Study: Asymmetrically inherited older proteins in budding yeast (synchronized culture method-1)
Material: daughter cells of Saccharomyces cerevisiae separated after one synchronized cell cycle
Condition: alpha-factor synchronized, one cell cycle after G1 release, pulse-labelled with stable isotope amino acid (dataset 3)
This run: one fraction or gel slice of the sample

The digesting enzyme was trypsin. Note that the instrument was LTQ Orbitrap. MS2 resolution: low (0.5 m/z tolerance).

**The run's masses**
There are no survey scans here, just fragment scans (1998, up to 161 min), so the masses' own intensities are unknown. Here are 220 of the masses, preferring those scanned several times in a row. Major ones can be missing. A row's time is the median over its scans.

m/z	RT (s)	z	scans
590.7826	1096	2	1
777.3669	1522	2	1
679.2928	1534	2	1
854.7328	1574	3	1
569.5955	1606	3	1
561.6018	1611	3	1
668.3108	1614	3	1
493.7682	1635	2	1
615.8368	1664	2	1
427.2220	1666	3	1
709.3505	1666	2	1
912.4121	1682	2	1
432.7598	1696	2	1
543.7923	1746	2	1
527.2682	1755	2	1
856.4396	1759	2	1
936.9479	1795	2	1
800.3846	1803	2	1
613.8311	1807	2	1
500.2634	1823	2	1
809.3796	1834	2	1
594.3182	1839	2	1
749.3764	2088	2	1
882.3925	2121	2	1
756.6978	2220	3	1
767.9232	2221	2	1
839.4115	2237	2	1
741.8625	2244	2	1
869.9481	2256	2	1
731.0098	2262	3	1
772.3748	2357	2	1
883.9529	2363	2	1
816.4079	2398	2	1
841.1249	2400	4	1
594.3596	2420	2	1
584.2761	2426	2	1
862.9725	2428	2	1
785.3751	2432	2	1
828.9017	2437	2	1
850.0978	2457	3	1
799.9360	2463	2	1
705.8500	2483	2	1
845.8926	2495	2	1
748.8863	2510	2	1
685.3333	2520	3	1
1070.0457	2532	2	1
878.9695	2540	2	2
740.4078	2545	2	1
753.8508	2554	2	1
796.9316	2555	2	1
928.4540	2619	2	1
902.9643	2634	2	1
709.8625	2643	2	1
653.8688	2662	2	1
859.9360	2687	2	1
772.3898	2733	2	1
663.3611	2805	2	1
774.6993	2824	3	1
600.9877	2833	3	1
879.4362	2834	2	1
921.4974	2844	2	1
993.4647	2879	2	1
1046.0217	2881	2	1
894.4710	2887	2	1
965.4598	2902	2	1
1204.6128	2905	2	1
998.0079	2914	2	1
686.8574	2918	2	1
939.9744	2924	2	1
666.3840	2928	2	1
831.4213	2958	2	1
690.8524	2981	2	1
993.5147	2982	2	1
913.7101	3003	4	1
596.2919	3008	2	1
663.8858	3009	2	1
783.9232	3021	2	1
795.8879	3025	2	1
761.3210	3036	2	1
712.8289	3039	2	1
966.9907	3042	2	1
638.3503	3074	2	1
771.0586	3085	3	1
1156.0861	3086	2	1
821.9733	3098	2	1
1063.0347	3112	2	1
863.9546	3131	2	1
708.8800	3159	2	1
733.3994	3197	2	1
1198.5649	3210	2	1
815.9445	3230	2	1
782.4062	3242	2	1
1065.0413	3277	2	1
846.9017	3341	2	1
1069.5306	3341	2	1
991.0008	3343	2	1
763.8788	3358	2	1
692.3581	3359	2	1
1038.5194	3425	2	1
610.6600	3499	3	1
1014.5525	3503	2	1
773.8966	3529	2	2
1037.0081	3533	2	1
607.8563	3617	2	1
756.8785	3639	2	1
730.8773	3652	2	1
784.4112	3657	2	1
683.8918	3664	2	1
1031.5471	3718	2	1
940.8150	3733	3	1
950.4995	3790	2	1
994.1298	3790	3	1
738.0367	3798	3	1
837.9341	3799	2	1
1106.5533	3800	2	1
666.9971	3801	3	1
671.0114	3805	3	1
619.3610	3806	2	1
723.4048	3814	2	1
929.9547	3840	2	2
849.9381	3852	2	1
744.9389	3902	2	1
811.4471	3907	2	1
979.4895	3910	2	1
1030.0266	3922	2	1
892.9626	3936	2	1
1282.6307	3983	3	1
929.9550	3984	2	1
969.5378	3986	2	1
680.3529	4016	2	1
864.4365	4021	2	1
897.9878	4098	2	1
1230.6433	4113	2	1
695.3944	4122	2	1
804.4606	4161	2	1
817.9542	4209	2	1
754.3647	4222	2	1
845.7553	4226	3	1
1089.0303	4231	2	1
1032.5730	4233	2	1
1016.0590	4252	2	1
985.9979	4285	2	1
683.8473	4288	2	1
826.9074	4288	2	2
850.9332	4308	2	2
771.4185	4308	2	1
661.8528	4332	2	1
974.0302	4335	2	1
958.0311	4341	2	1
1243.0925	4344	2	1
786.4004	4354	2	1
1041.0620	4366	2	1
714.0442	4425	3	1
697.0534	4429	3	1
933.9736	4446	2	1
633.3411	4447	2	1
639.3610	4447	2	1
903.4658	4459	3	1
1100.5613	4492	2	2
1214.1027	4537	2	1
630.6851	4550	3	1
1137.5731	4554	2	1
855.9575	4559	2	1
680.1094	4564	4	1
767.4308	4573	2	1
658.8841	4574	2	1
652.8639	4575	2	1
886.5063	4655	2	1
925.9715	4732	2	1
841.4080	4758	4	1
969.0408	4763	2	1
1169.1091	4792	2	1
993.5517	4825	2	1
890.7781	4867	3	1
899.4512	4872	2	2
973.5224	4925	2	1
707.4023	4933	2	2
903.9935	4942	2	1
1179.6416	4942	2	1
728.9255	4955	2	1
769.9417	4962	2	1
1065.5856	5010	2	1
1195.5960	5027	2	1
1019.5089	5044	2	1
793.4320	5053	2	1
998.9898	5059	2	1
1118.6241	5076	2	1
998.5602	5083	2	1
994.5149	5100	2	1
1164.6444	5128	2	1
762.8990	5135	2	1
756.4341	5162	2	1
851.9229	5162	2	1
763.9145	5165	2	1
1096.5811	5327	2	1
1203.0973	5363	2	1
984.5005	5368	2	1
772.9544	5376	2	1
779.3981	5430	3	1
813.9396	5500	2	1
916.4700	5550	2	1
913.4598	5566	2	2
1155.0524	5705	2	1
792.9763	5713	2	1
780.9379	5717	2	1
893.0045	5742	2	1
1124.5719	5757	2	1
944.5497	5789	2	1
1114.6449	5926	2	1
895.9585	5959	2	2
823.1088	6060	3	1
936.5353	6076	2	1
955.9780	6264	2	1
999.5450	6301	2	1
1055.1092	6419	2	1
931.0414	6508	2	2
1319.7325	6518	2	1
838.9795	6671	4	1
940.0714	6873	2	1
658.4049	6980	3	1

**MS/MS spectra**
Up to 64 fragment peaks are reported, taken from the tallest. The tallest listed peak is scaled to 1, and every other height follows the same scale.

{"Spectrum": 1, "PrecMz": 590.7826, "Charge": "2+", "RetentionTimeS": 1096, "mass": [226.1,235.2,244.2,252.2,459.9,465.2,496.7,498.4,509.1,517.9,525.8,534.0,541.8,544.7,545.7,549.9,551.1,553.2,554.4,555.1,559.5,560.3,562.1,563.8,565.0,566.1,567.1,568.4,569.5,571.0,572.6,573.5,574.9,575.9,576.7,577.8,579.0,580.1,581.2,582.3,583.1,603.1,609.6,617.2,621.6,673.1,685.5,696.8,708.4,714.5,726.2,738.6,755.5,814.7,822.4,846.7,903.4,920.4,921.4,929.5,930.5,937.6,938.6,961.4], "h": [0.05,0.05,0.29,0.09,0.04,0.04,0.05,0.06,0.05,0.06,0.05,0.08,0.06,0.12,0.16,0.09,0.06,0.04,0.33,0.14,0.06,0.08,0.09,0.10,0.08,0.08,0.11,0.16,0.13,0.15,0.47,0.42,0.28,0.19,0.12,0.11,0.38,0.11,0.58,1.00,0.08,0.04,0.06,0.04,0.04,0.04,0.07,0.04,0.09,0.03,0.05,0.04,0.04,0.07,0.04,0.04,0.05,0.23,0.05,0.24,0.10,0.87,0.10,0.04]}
Rank 1: NHDEIVNDPK - 99%
Protein: Protein disulfide-isomerase (PDI1, P17967)
Peak assignments:
- 235.2: b2-NH3
- 244.2: y2
- 252.2: b2
- 534.0: y9²⁺
- 572.6: y5
- 582.3: prec-H2O²⁺
- 685.5: y6
- 708.4: b6
- 814.7: y7
- 822.4: b7
- 920.4: b8-NH3
- 921.4: b8-NH3 M+1
- 929.5: y8
- 930.5: y8 M+1
- 937.6: b8
- 938.6: b8 M+1

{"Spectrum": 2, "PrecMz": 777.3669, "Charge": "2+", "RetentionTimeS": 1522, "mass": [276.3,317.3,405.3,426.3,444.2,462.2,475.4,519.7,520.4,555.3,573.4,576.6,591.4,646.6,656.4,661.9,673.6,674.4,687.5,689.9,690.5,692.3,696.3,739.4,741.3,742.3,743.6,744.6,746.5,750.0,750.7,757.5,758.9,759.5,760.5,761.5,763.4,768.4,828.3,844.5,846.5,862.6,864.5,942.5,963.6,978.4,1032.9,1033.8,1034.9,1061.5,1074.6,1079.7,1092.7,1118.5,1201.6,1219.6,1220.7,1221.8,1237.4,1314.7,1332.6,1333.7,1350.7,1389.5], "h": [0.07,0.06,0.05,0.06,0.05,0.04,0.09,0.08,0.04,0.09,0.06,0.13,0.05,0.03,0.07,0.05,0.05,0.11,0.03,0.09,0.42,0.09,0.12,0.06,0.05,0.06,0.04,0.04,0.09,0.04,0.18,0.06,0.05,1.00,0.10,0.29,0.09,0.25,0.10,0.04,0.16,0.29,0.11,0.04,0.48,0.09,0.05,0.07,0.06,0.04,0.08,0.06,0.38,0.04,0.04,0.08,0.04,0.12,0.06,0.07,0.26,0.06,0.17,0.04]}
Rank 1: SGSTEETTANTGTIGK - 99%
Protein: Transcription initiation factor TFIID subunit 14 (TAF14, P35189)
Peak assignments:
- 317.3: y3
- 444.2: b5-H2O
- 462.2: b5
- 475.4: y5
- 573.4: b6-H2O
- 576.6: y6
- 591.4: b6
- 661.9: y13²⁺
- 674.4: b7-H2O
- 690.5: y7
- 692.3: b7
- 743.6: y8-H2O
- 761.5: y8
- 768.4: prec-H2O²⁺
- 844.5: y9-H2O
- 846.5: b9-H2O
- 862.6: y9
- 864.5: b9
- 963.6: y10
- 978.4: b10
- 1061.5: b11-H2O
- 1074.6: y11-H2O
- 1079.7: b11
- 1092.7: y11
- 1118.5: b12-H2O
- 1219.6: b13-H2O
- 1220.7: b13-H2O M+1
- 1221.8: y12
- 1332.6: b14-H2O
- 1350.7: b14

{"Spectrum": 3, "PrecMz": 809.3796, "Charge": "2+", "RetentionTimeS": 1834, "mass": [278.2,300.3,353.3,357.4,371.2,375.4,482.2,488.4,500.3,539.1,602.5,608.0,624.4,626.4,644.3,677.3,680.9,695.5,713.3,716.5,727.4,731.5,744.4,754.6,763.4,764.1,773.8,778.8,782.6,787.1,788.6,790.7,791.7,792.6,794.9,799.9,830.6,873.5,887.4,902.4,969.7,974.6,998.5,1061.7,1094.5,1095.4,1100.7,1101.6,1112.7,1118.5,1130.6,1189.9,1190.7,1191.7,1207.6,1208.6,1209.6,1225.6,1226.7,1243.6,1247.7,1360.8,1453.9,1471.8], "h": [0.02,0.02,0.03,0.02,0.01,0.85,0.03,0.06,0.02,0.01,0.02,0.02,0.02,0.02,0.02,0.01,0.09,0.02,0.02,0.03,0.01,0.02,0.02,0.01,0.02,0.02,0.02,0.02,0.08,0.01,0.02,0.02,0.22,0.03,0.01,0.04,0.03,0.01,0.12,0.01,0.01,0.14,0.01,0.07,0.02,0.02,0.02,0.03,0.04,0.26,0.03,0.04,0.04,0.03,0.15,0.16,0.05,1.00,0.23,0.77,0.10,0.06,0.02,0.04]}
Rank 1: EQLEGSSGNNNIPMK - 99%
Protein: Eukaryotic initiation factor 4F subunit p150 (TIF4631, P39935)
Peak assignments:
- 278.2: y2
- 353.3: b3-H2O
- 357.4: y3-H2O
- 375.4: y3
- 482.2: b4-H2O
- 488.4: y4
- 602.5: y5
- 680.9: y13²⁺
- 716.5: y6
- 731.5: b7
- 830.6: y7
- 887.4: y8
- 974.6: y9
- 1061.7: y10
- 1101.6: y11-NH3
- 1112.7: b11-H2O
- 1118.5: y11
- 1130.6: b11
- 1225.6: b12-H2O
- 1243.6: b12
- 1247.7: y12
- 1360.8: y13
- 1453.9: b14-H2O

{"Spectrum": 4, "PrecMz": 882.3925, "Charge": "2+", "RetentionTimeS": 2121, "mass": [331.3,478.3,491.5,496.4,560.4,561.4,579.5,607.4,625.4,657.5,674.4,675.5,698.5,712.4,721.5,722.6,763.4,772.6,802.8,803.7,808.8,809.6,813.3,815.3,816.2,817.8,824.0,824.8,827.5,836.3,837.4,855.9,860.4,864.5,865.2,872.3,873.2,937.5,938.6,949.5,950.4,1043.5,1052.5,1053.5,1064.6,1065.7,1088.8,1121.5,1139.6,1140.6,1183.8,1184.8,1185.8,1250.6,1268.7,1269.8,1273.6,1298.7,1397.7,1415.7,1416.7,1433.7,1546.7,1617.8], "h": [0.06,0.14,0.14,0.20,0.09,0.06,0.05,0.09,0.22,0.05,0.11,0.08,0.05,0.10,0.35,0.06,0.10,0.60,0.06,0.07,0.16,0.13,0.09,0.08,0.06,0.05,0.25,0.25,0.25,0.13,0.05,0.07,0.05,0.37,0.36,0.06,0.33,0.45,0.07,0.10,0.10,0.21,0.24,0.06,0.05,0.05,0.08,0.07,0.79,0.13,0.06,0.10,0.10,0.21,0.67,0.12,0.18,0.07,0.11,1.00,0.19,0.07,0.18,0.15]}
Rank 1: GYKFESDTDTEC(+57.02)IAK - 99%
Protein: Glutamine--fructose-6-phosphate aminotransferase [isomerizing] (GFA1, P14742)
Peak assignments:
- 478.3: b4-H2O
- 491.5: y4
- 496.4: b4
- 607.4: b5-H2O
- 625.4: b5
- 712.4: b6
- 721.5: y6
- 722.6: y6 M+1
- 763.4: y13-H2O²⁺
- 772.6: y13²⁺
- 827.5: b7
- 836.3: y7
- 837.4: y7 M+1
- 873.2: prec-H2O²⁺
- 937.5: y8
- 938.6: y8 M+1
- 1043.5: b9
- 1052.5: y9
- 1053.5: y9 M+1
- 1121.5: y10-H2O
- 1139.6: y10
- 1140.6: y10 M+1
- 1250.6: y11-H2O
- 1268.7: y11
- 1269.8: y11 M+1
- 1273.6: b11
- 1397.7: y12-H2O
- 1415.7: y12
- 1416.7: y12 M+1
- 1433.7: b12
- 1546.7: b13
- 1617.8: b14

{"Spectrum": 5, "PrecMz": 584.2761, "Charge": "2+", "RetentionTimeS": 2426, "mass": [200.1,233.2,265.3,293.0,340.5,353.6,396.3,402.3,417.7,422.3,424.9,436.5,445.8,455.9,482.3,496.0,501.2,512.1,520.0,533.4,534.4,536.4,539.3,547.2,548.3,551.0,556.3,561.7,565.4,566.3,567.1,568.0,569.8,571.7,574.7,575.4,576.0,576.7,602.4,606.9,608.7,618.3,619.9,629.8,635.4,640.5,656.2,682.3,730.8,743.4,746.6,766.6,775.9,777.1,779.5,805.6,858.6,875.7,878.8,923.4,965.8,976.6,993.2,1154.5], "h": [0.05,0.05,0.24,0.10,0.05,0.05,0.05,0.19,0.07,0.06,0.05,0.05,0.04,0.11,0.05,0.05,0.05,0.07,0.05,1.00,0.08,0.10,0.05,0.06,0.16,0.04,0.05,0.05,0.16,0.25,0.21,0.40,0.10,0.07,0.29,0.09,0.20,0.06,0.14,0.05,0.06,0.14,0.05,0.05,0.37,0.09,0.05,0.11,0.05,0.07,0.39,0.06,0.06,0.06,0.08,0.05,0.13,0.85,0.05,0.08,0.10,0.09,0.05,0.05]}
Rank 1: YEENVMNIR - 99%
Protein: Serine/threonine-protein phosphatase 2B catalytic subunit A1 (CNA1, P23287)
Peak assignments:
- 265.3: a2
- 293.0: b2
- 402.3: y3
- 422.3: b3
- 533.4: y4
- 534.4: y4 M+1
- 536.4: b4
- 575.4: prec-H2O²⁺
- 618.3: b5-NH3
- 635.4: b5
- 746.6: y6
- 766.6: b6
- 858.6: y7-NH3
- 875.7: y7
- 976.6: b8-NH3

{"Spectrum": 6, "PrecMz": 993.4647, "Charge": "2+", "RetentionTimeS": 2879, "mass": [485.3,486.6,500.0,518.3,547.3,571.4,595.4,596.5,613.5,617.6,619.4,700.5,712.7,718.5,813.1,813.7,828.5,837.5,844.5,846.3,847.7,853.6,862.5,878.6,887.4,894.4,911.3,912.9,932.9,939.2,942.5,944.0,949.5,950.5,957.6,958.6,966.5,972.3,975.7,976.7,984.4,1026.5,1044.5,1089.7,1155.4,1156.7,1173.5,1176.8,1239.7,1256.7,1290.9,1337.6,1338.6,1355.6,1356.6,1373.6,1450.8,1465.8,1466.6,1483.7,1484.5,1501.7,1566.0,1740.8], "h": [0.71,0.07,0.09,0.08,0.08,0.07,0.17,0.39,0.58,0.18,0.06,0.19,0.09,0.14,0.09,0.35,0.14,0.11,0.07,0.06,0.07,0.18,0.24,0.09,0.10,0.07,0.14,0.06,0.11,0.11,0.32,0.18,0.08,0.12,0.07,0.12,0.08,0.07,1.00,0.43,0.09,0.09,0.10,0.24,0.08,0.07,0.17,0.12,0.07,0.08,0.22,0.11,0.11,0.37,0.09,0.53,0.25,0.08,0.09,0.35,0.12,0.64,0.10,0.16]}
Rank 1: VYGTDC(+57.02)NSFETVQPAAVK - 99%
Protein: Probable family 17 glucosidase SCW11 (SCW11, P53189)
Peak assignments:
- 485.3: y5
- 518.3: b5-H2O
- 595.4: y6-H2O
- 596.5: y6-NH3
- 613.5: y6
- 712.7: y7
- 813.7: y8
- 853.6: y16-H2O²⁺
- 862.5: y16²⁺
- 942.5: y9
- 944.0: y17²⁺
- 984.4: prec-H2O²⁺
- 1026.5: b9-H2O
- 1044.5: b9
- 1089.7: y10
- 1155.4: b10-H2O
- 1156.7: b10-NH3
- 1173.5: b10
- 1176.8: y11
- 1256.7: b11-H2O
- 1290.9: y12
- 1355.6: b12-H2O
- 1373.6: b12
- 1450.8: y13
- 1483.7: b13-H2O
- 1484.5: b13-H2O M+1
- 1501.7: b13
- 1566.0: y14
- 1740.8: b16

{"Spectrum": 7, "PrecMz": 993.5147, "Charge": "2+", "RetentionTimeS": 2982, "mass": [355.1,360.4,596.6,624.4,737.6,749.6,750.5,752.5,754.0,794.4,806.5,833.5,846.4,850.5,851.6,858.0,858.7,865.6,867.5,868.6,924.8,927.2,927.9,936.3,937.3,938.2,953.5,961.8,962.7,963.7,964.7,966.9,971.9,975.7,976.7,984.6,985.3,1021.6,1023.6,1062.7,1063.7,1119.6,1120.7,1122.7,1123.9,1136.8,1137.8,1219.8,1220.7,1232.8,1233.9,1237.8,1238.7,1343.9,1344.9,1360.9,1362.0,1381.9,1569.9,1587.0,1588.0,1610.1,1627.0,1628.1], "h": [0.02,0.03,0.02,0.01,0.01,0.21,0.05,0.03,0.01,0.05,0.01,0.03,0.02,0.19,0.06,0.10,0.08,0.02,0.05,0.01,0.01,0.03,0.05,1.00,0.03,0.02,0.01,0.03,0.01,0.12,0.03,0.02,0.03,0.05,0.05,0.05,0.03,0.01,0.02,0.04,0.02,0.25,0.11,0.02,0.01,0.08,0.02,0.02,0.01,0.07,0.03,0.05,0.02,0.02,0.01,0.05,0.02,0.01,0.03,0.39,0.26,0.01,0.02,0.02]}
Rank 1: DGVKPEQIGVITPYEGQR - 99%
Protein: ATP-dependent helicase NAM7 (NAM7, P30771)
Peak assignments:
- 360.4: y3
- 749.6: y6
- 750.5: y6 M+1
- 833.5: y7-NH3
- 850.5: y7 or b8-NH3
- 858.0: y15²⁺
- 867.5: b8
- 868.6: b8 M+1
- 927.2: y17-H2O²⁺
- 936.3: y17²⁺
- 963.7: y8
- 964.7: y8 M+1
- 984.6: prec-H2O²⁺
- 1023.6: b10
- 1062.7: y9
- 1063.7: y9 M+1
- 1119.6: y10
- 1120.7: y10 M+1
- 1136.8: b11
- 1137.8: b11 M+1
- 1219.8: b12-H2O
- 1220.7: b12-H2O M+1
- 1232.8: y11
- 1233.9: y11 M+1
- 1237.8: b12
- 1238.7: b12 M+1
- 1343.9: y12-NH3
- 1344.9: y12-NH3 M+1
- 1360.9: y12
- 1362.0: y12 M+1
- 1569.9: y14-NH3
- 1587.0: y14
- 1588.0: y14 M+1
- 1627.0: b15
- 1628.1: b15 M+1

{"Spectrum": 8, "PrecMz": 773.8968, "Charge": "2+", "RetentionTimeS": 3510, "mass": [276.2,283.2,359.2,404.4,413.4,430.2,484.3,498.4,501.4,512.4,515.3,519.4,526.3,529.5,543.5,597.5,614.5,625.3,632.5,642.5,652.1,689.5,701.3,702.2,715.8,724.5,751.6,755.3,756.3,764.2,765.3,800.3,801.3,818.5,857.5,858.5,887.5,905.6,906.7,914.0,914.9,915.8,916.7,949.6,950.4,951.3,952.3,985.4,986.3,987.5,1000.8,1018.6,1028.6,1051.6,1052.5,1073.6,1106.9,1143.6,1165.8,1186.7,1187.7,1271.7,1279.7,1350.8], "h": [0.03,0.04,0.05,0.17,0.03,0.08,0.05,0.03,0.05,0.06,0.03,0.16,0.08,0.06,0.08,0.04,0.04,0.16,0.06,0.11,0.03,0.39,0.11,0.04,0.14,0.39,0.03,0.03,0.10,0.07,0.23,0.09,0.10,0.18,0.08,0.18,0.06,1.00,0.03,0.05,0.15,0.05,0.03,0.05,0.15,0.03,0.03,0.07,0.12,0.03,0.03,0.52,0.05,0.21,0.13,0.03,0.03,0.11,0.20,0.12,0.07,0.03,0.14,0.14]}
Rank 1: VPANFISEGLDQTR - 99%
Protein: Isoleucine--tRNA ligase, cytoplasmic (ILS1, P09436)
Peak assignments:
- 276.2: y2
- 404.4: y3
- 512.4: b5-NH3
- 519.4: y4
- 529.5: b5
- 625.3: b6-NH3
- 632.5: y5
- 642.5: b6
- 689.5: y6
- 724.5: y13²⁺
- 765.3: prec-H2O²⁺
- 818.5: y7
- 858.5: b8
- 905.6: y8
- 906.7: y8 M+1
- 1018.6: y9
- 1028.6: b10
- 1143.6: b11
- 1165.8: y10
- 1271.7: b12
- 1279.7: y11
- 1350.8: y12

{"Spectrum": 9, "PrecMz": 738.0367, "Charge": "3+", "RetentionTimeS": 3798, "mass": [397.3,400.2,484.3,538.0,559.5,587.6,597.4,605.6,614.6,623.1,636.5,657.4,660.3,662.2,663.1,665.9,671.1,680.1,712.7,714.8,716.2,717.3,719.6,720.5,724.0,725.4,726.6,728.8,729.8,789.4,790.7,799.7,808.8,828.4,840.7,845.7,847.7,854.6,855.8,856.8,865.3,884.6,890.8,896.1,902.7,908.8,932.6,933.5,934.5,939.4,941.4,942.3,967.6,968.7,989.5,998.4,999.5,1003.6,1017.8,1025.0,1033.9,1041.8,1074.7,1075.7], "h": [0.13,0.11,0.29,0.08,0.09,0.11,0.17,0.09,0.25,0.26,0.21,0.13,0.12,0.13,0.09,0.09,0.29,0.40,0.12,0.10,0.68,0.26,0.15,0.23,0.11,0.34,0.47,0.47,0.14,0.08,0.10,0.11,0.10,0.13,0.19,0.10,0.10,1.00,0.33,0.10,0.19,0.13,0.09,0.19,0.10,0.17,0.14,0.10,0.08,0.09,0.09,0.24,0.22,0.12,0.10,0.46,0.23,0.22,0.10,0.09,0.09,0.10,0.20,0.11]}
Rank 1: SKELTTEIDNNIEQISSYK - 99%
Protein: Keratin, type I cytoskeletal 10 (KRT10, P13645, Homo sapiens) (or a close relative), a common contaminant
Peak assignments:
- 397.3: y3
- 484.3: y4
- 597.4: y5
- 680.1: b12²⁺
- 712.7: y12²⁺
- 725.4: y6
- 789.4: b7
- 854.6: y7
- 855.8: y7 M+1
- 884.6: b8-H2O
- 908.8: b16²⁺
- 967.6: y8
- 968.7: y8 M+1

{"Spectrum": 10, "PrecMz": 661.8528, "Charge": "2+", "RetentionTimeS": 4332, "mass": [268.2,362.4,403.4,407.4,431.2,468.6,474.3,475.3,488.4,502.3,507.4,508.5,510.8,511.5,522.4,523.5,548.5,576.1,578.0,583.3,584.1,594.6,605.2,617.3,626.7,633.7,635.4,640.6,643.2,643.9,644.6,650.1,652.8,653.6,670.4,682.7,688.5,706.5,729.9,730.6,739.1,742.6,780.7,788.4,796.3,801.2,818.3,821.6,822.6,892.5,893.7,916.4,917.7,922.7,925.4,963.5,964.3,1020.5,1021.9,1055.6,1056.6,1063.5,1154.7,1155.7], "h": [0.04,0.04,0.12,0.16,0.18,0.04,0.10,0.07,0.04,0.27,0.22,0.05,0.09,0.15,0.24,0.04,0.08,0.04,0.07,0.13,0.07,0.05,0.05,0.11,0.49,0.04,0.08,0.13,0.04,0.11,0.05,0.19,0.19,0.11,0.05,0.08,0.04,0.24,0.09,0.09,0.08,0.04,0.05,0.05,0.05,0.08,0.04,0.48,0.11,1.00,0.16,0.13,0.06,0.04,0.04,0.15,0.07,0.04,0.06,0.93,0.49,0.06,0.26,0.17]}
Rank 1: APVYADAIDFIK - 99%
Protein: Enolase-phosphatase E1 (UTR4, P32626)
Peak assignments:
- 268.2: b3
- 403.4: a4
- 407.4: y3
- 431.2: b4
- 474.3: a5
- 502.3: b5
- 522.4: y4
- 523.5: y4 M+1
- 578.0: y10²⁺
- 617.3: b6
- 626.7: y11²⁺
- 635.4: y5
- 652.8: prec-H2O²⁺
- 670.4: b7-H2O
- 706.5: y6
- 821.6: y7
- 822.6: y7 M+1
- 892.5: y8
- 893.7: y8 M+1
- 916.4: b9
- 1055.6: y9
- 1056.6: y9 M+1
- 1063.5: b10
- 1154.7: y10
- 1155.7: y10 M+1

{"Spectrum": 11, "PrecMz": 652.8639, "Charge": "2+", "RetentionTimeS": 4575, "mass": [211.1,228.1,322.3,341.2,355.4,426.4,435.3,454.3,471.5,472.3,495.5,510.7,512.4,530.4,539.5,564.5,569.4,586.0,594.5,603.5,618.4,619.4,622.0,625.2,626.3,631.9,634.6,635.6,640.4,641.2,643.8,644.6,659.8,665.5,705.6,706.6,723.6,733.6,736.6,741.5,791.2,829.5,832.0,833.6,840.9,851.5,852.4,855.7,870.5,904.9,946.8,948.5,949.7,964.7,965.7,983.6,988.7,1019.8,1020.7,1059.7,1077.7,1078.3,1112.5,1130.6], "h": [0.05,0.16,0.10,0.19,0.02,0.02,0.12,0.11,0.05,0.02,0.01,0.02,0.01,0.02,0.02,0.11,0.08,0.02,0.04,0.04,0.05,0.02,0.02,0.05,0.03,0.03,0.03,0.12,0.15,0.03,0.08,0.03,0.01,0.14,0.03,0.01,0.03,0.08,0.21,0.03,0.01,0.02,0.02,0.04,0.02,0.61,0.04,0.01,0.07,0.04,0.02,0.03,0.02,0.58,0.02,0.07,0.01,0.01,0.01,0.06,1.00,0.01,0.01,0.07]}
Rank 1: VQLLDATEIFR - 99%
Protein: ER-derived vesicles protein ERV14 (ERV14, P53173)
Peak assignments:
- 211.1: b2-NH3
- 228.1: b2
- 322.3: y2
- 341.2: b3
- 435.3: y3
- 454.3: b4
- 539.5: y9²⁺
- 564.5: y4
- 569.4: b5
- 603.5: y10²⁺
- 640.4: b6
- 641.2: b6 M+1
- 665.5: y5
- 723.6: b7-H2O
- 736.6: y6
- 741.5: b7
- 833.6: y7-H2O
- 851.5: y7
- 870.5: b8
- 964.7: y8
- 983.6: b9
- 1059.7: y9-H2O
- 1077.7: y9
- 1130.6: b10

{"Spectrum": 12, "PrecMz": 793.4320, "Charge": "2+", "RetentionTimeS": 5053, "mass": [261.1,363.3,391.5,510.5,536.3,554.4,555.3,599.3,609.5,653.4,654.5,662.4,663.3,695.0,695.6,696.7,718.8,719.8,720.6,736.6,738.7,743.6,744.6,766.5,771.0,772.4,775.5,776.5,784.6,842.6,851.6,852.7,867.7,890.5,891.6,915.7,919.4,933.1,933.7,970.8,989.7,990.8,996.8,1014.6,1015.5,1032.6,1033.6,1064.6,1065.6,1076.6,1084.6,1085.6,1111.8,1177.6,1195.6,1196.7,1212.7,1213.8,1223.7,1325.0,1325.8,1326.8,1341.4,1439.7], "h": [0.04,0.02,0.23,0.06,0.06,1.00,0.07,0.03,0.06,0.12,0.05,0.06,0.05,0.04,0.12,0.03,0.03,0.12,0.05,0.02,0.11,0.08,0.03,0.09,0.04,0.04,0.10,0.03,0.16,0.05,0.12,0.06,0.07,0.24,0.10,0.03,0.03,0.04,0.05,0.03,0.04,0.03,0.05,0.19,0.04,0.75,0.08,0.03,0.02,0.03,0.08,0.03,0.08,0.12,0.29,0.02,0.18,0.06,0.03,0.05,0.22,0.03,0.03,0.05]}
Rank 1: FILTDETLVYPFK - 99%
Protein: Pentafunctional AROM polypeptide (ARO1, P08566)
Peak assignments:
- 261.1: b2
- 391.5: y3
- 536.3: y4-H2O
- 554.4: y4
- 555.3: y4 M+1
- 653.4: y5
- 654.5: y5 M+1
- 719.8: y12²⁺
- 766.5: y6
- 784.6: prec-H2O²⁺
- 867.7: y7
- 915.7: b8-H2O
- 1014.6: b9-H2O
- 1015.5: b9-H2O M+1
- 1032.6: b9
- 1033.6: b9 M+1
- 1111.8: y9
- 1177.6: b10-H2O
- 1195.6: b10 or y10-NH3
- 1212.7: y10
- 1213.8: y10 M+1
- 1325.8: y11
- 1326.8: y11 M+1
- 1439.7: b12

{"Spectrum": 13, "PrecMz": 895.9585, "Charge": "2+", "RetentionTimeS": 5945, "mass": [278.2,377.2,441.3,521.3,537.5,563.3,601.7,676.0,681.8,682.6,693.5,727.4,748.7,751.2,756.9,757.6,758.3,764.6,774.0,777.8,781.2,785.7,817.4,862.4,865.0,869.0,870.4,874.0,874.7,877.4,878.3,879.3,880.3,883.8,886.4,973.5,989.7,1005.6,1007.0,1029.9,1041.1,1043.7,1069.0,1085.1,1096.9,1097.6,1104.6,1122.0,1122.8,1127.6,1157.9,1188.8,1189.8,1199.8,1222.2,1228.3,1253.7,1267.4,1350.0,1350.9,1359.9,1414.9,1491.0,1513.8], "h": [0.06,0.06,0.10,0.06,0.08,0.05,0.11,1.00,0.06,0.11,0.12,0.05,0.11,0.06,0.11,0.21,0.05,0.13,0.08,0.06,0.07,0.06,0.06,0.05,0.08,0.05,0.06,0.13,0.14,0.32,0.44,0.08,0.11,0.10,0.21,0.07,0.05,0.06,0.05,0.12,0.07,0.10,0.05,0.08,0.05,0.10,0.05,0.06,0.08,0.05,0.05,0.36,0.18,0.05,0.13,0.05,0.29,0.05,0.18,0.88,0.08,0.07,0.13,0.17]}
Rank 1: YNYPPIFDVLWTEK(+6.02) - 99%
Protein: Midasin (MDN1, Q12019)
Peak assignments:
- 278.2: b2
- 441.3: b3
- 521.3: b4-NH3
- 676.0: y11²⁺
- 682.6: y5
- 748.7: b6 or y12-H2O²⁺
- 757.6: y12²⁺
- 764.6: y6-NH3
- 877.4: b7-H2O
- 1043.7: y8
- 1253.7: y10
- 1350.9: y11
- 1513.8: y12

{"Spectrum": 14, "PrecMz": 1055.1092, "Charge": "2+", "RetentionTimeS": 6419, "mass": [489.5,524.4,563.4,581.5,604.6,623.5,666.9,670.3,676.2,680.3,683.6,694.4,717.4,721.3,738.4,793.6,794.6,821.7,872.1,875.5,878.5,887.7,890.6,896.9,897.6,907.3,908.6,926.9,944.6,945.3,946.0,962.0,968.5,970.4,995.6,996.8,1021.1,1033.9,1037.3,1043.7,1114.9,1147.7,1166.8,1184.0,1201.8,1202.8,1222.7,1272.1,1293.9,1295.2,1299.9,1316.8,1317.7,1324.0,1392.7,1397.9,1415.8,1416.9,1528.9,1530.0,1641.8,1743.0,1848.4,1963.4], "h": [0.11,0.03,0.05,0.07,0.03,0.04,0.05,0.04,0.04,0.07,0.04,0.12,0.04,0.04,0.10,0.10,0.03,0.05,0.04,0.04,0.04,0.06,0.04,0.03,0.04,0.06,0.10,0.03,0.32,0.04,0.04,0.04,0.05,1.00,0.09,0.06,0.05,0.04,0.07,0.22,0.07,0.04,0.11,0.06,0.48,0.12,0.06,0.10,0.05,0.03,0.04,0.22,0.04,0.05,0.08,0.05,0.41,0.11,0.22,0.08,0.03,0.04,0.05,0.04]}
Rank 1: GIPVTLIVDSAVGAVIDKVDK - 99%
Protein: Translation initiation factor eIF2B subunit alpha (GCN3, P14741)
Peak assignments:
- 489.5: y4
- 563.4: b6-H2O
- 581.5: b6
- 694.4: b7
- 717.4: y6
- 793.6: b8
- 794.6: b8 M+1
- 821.7: y16²⁺
- 872.1: y17²⁺
- 887.7: y8
- 890.6: b9-H2O
- 908.6: b9
- 944.6: y9
- 970.4: y19²⁺
- 995.6: b10
- 996.8: b10 M+1
- 1043.7: y10
- 1147.7: b12-H2O
- 1201.8: y12
- 1202.8: y12 M+1
- 1222.7: b13
- 1293.9: b14
- 1316.8: y13
- 1317.7: y13 M+1
- 1392.7: b15
- 1397.9: y14-H2O
- 1415.8: y14
- 1416.9: y14 M+1
- 1528.9: y15
- 1530.0: y15 M+1
- 1743.0: y17

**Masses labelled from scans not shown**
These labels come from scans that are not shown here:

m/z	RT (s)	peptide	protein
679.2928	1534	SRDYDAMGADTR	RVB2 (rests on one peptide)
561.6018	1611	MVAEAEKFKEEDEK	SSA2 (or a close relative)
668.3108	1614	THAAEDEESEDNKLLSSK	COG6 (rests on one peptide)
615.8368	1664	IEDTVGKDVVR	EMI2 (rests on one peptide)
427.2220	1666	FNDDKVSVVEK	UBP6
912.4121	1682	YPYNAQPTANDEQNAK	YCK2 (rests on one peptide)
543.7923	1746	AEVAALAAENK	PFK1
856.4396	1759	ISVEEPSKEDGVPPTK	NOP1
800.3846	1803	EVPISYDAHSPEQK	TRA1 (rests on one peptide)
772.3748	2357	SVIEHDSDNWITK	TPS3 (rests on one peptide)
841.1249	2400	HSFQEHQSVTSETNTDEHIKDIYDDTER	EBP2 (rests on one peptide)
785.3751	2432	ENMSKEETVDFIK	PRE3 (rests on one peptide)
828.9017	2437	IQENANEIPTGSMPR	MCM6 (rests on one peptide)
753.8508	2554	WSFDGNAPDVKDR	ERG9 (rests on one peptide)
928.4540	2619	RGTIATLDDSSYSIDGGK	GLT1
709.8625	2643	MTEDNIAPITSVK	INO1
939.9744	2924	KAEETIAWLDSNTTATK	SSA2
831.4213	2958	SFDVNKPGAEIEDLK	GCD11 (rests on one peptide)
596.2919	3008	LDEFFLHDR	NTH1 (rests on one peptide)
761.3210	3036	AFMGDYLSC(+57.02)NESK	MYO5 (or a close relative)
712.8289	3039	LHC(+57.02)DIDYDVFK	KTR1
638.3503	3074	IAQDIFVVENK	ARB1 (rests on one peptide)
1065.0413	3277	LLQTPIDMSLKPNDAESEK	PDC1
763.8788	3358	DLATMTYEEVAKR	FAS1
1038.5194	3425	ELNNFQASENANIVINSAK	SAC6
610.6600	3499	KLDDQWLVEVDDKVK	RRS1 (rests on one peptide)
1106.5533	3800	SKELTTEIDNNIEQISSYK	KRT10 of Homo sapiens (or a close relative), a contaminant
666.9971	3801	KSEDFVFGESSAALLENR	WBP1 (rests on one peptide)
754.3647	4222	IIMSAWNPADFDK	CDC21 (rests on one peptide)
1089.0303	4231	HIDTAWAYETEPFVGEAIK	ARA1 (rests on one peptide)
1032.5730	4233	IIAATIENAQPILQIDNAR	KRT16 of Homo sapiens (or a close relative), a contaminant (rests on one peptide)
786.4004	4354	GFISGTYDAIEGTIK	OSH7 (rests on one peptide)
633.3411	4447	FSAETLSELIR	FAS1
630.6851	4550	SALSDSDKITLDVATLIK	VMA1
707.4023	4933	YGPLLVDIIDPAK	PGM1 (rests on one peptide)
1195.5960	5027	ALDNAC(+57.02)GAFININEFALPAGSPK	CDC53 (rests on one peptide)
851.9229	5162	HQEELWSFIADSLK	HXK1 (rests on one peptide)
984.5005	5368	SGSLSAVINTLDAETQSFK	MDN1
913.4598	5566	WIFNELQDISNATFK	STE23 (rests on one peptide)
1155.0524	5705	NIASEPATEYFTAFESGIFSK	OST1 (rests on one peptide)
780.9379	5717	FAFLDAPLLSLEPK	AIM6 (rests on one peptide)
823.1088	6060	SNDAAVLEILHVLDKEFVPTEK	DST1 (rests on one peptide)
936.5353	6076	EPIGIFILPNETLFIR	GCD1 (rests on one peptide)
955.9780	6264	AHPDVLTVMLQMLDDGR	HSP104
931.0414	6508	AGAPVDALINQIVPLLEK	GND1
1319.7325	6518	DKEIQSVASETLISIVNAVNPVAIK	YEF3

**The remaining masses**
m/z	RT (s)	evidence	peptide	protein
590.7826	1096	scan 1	NHDEIVNDPK	PDI1
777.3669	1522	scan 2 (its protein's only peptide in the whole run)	SGSTEETTANTGTIGK	TAF14 (rests on one peptide)
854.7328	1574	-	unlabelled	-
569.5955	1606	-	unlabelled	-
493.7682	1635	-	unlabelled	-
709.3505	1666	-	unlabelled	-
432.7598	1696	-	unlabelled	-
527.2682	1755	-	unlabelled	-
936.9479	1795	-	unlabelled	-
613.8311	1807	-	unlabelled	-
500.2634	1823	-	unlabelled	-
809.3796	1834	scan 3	EQLEGSSGNNNIPMK	TIF4631
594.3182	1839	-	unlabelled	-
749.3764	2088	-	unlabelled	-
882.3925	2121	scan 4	GYKFESDTDTEC(+57.02)IAK	GFA1
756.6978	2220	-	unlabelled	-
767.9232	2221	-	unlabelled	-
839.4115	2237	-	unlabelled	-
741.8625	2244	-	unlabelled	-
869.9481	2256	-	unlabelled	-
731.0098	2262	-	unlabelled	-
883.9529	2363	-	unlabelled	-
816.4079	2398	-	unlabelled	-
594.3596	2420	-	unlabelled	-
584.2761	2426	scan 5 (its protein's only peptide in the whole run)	YEENVMNIR	CNA1 (rests on one peptide)
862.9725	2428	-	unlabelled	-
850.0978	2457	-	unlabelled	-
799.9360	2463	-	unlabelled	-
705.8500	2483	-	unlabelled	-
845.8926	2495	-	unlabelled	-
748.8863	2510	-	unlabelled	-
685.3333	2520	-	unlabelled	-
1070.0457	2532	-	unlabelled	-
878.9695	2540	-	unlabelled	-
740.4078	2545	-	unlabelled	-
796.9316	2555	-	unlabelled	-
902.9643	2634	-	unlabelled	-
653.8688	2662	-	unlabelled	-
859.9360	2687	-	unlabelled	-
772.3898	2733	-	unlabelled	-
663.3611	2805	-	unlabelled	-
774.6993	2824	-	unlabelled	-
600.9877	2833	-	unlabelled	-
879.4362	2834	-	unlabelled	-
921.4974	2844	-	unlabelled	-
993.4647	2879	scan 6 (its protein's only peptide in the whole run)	VYGTDC(+57.02)NSFETVQPAAVK	SCW11 (rests on one peptide)
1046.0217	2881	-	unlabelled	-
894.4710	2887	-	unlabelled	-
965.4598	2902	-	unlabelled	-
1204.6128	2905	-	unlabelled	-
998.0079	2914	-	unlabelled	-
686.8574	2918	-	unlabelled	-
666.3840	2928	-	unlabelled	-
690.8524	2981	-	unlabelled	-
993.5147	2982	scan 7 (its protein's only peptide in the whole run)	DGVKPEQIGVITPYEGQR	NAM7 (rests on one peptide)
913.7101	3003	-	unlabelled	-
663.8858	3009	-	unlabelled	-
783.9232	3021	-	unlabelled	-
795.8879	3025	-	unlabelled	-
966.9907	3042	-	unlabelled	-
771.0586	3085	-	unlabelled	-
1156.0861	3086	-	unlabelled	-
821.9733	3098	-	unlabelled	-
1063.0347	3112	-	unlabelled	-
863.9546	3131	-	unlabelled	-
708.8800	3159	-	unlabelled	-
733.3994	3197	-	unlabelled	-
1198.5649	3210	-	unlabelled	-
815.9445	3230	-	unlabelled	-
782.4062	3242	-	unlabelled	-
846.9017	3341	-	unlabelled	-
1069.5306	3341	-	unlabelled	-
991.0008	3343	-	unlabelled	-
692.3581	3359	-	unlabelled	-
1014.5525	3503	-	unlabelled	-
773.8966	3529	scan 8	VPANFISEGLDQTR	ILS1
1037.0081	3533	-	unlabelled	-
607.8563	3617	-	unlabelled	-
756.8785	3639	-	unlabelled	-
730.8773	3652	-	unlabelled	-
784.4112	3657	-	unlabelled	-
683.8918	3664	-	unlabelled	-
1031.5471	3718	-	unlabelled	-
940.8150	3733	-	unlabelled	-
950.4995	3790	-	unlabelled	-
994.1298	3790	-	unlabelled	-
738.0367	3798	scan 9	SKELTTEIDNNIEQISSYK	KRT10 of Homo sapiens (or a close relative), a contaminant
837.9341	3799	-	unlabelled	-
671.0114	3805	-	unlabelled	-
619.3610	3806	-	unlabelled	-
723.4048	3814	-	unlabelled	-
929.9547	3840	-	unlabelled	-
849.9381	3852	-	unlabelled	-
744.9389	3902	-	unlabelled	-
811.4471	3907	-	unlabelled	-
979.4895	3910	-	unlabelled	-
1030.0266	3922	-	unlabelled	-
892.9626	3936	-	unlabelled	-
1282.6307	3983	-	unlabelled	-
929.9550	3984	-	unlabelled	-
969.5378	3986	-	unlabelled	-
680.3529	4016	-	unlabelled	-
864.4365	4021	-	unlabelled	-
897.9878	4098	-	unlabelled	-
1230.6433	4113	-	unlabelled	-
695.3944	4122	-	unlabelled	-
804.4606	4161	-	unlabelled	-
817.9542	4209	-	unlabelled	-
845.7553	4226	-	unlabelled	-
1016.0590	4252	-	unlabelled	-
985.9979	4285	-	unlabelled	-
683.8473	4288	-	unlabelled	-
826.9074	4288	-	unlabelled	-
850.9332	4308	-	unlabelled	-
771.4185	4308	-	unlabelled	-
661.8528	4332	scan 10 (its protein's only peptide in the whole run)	APVYADAIDFIK	UTR4 (rests on one peptide)
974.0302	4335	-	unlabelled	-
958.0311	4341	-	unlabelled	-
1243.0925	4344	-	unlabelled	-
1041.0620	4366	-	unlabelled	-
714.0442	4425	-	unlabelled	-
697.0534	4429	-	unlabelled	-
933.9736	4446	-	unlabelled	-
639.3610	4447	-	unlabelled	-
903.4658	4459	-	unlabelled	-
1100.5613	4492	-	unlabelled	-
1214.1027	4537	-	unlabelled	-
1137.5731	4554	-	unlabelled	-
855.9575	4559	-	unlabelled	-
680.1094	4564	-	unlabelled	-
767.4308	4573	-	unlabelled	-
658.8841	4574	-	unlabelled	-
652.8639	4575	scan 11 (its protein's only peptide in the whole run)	VQLLDATEIFR	ERV14 (rests on one peptide)
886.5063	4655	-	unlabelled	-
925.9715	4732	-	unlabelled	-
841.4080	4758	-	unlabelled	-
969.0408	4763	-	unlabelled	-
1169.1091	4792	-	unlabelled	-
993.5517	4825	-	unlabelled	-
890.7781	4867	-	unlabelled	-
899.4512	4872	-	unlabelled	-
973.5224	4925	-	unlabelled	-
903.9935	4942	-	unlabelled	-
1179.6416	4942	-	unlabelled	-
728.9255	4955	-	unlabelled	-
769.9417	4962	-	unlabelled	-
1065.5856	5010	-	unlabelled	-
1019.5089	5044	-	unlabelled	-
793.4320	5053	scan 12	FILTDETLVYPFK	ARO1
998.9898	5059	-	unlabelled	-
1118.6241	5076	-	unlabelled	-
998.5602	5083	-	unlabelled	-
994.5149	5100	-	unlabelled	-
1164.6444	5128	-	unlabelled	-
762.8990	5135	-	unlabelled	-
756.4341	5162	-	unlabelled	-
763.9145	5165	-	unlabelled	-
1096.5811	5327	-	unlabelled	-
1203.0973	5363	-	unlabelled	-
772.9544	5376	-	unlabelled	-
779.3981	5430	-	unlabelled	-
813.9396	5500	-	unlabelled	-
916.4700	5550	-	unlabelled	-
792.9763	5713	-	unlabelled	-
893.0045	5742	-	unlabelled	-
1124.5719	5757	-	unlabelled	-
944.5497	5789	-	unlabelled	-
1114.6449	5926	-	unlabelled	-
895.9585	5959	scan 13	YNYPPIFDVLWTEK(+6.02)	MDN1
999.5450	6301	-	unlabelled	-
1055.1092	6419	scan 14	GIPVTLIVDSAVGAVIDKVDK	GCN3
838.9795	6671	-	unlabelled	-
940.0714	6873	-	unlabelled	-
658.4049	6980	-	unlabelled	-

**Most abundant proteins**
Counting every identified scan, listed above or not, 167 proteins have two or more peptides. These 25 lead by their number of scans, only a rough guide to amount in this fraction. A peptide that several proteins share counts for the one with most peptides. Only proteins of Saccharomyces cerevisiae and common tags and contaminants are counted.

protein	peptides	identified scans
Pyruvate decarboxylase isozyme 1 (PDC1, P06169)	6	47
Enolase 2 (ENO2, P00925)	6	31
Glyceraldehyde-3-phosphate dehydrogenase 2 (TDH2, P00358)	3	20
6-phosphogluconate dehydrogenase, decarboxylating 1 (GND1, P38720)	5	19
Heat shock protein SSA2 (SSA2, P10592)	10	18
Small ribosomal subunit protein eS8A (RPS8A, P0CX39)	2	17
Glycerol-1-phosphate phosphohydrolase 1 (GPP1, P41277)	3	16
Glucose-6-phosphate isomerase (PGI1, P12709)	3	14
Phosphoglycerate kinase (PGK1, P00560)	6	11
Isocitrate dehydrogenase [NADP], mitochondrial (IDP1, P21954)	6	9
Isoleucine--tRNA ligase, cytoplasmic (ILS1, P09436)	6	9
Large ribosomal subunit protein uL13B (RPL16B, P26785)	3	9
Elongation factor 3A (YEF3, P16521)	7	8
Ribosome-associated molecular chaperone SSB2 (SSB2, P40150)	5	8
ATP-dependent molecular chaperone HSP82 (HSP82, P02829)	4	8
Leucine--tRNA ligase, cytoplasmic (CDC60, P26637)	7	7
5-methyltetrahydropteroyltriglutamate--homocysteine methyltransferase (MET6, P05694)	6	7
Multifunctional protein URA2 (URA2, P07259)	5	7
Heat shock protein SSA1 (SSA1, P10591)	4	7
Pyruvate kinase 1 (CDC19, P00549)	3	7
Small ribosomal subunit protein uS10 (RPS20, P38701)	2	7
Alcohol dehydrogenase 1 (ADH1, P00330)	2	7
[NU+] prion formation protein 1 (NEW1, Q08972)	6	6
Keratin, type II cytoskeletal 1 (KRT1, P04264, Homo sapiens), a common contaminant	6	6
Nuclear localization sequence-binding protein (NSR1, P27476)	5	6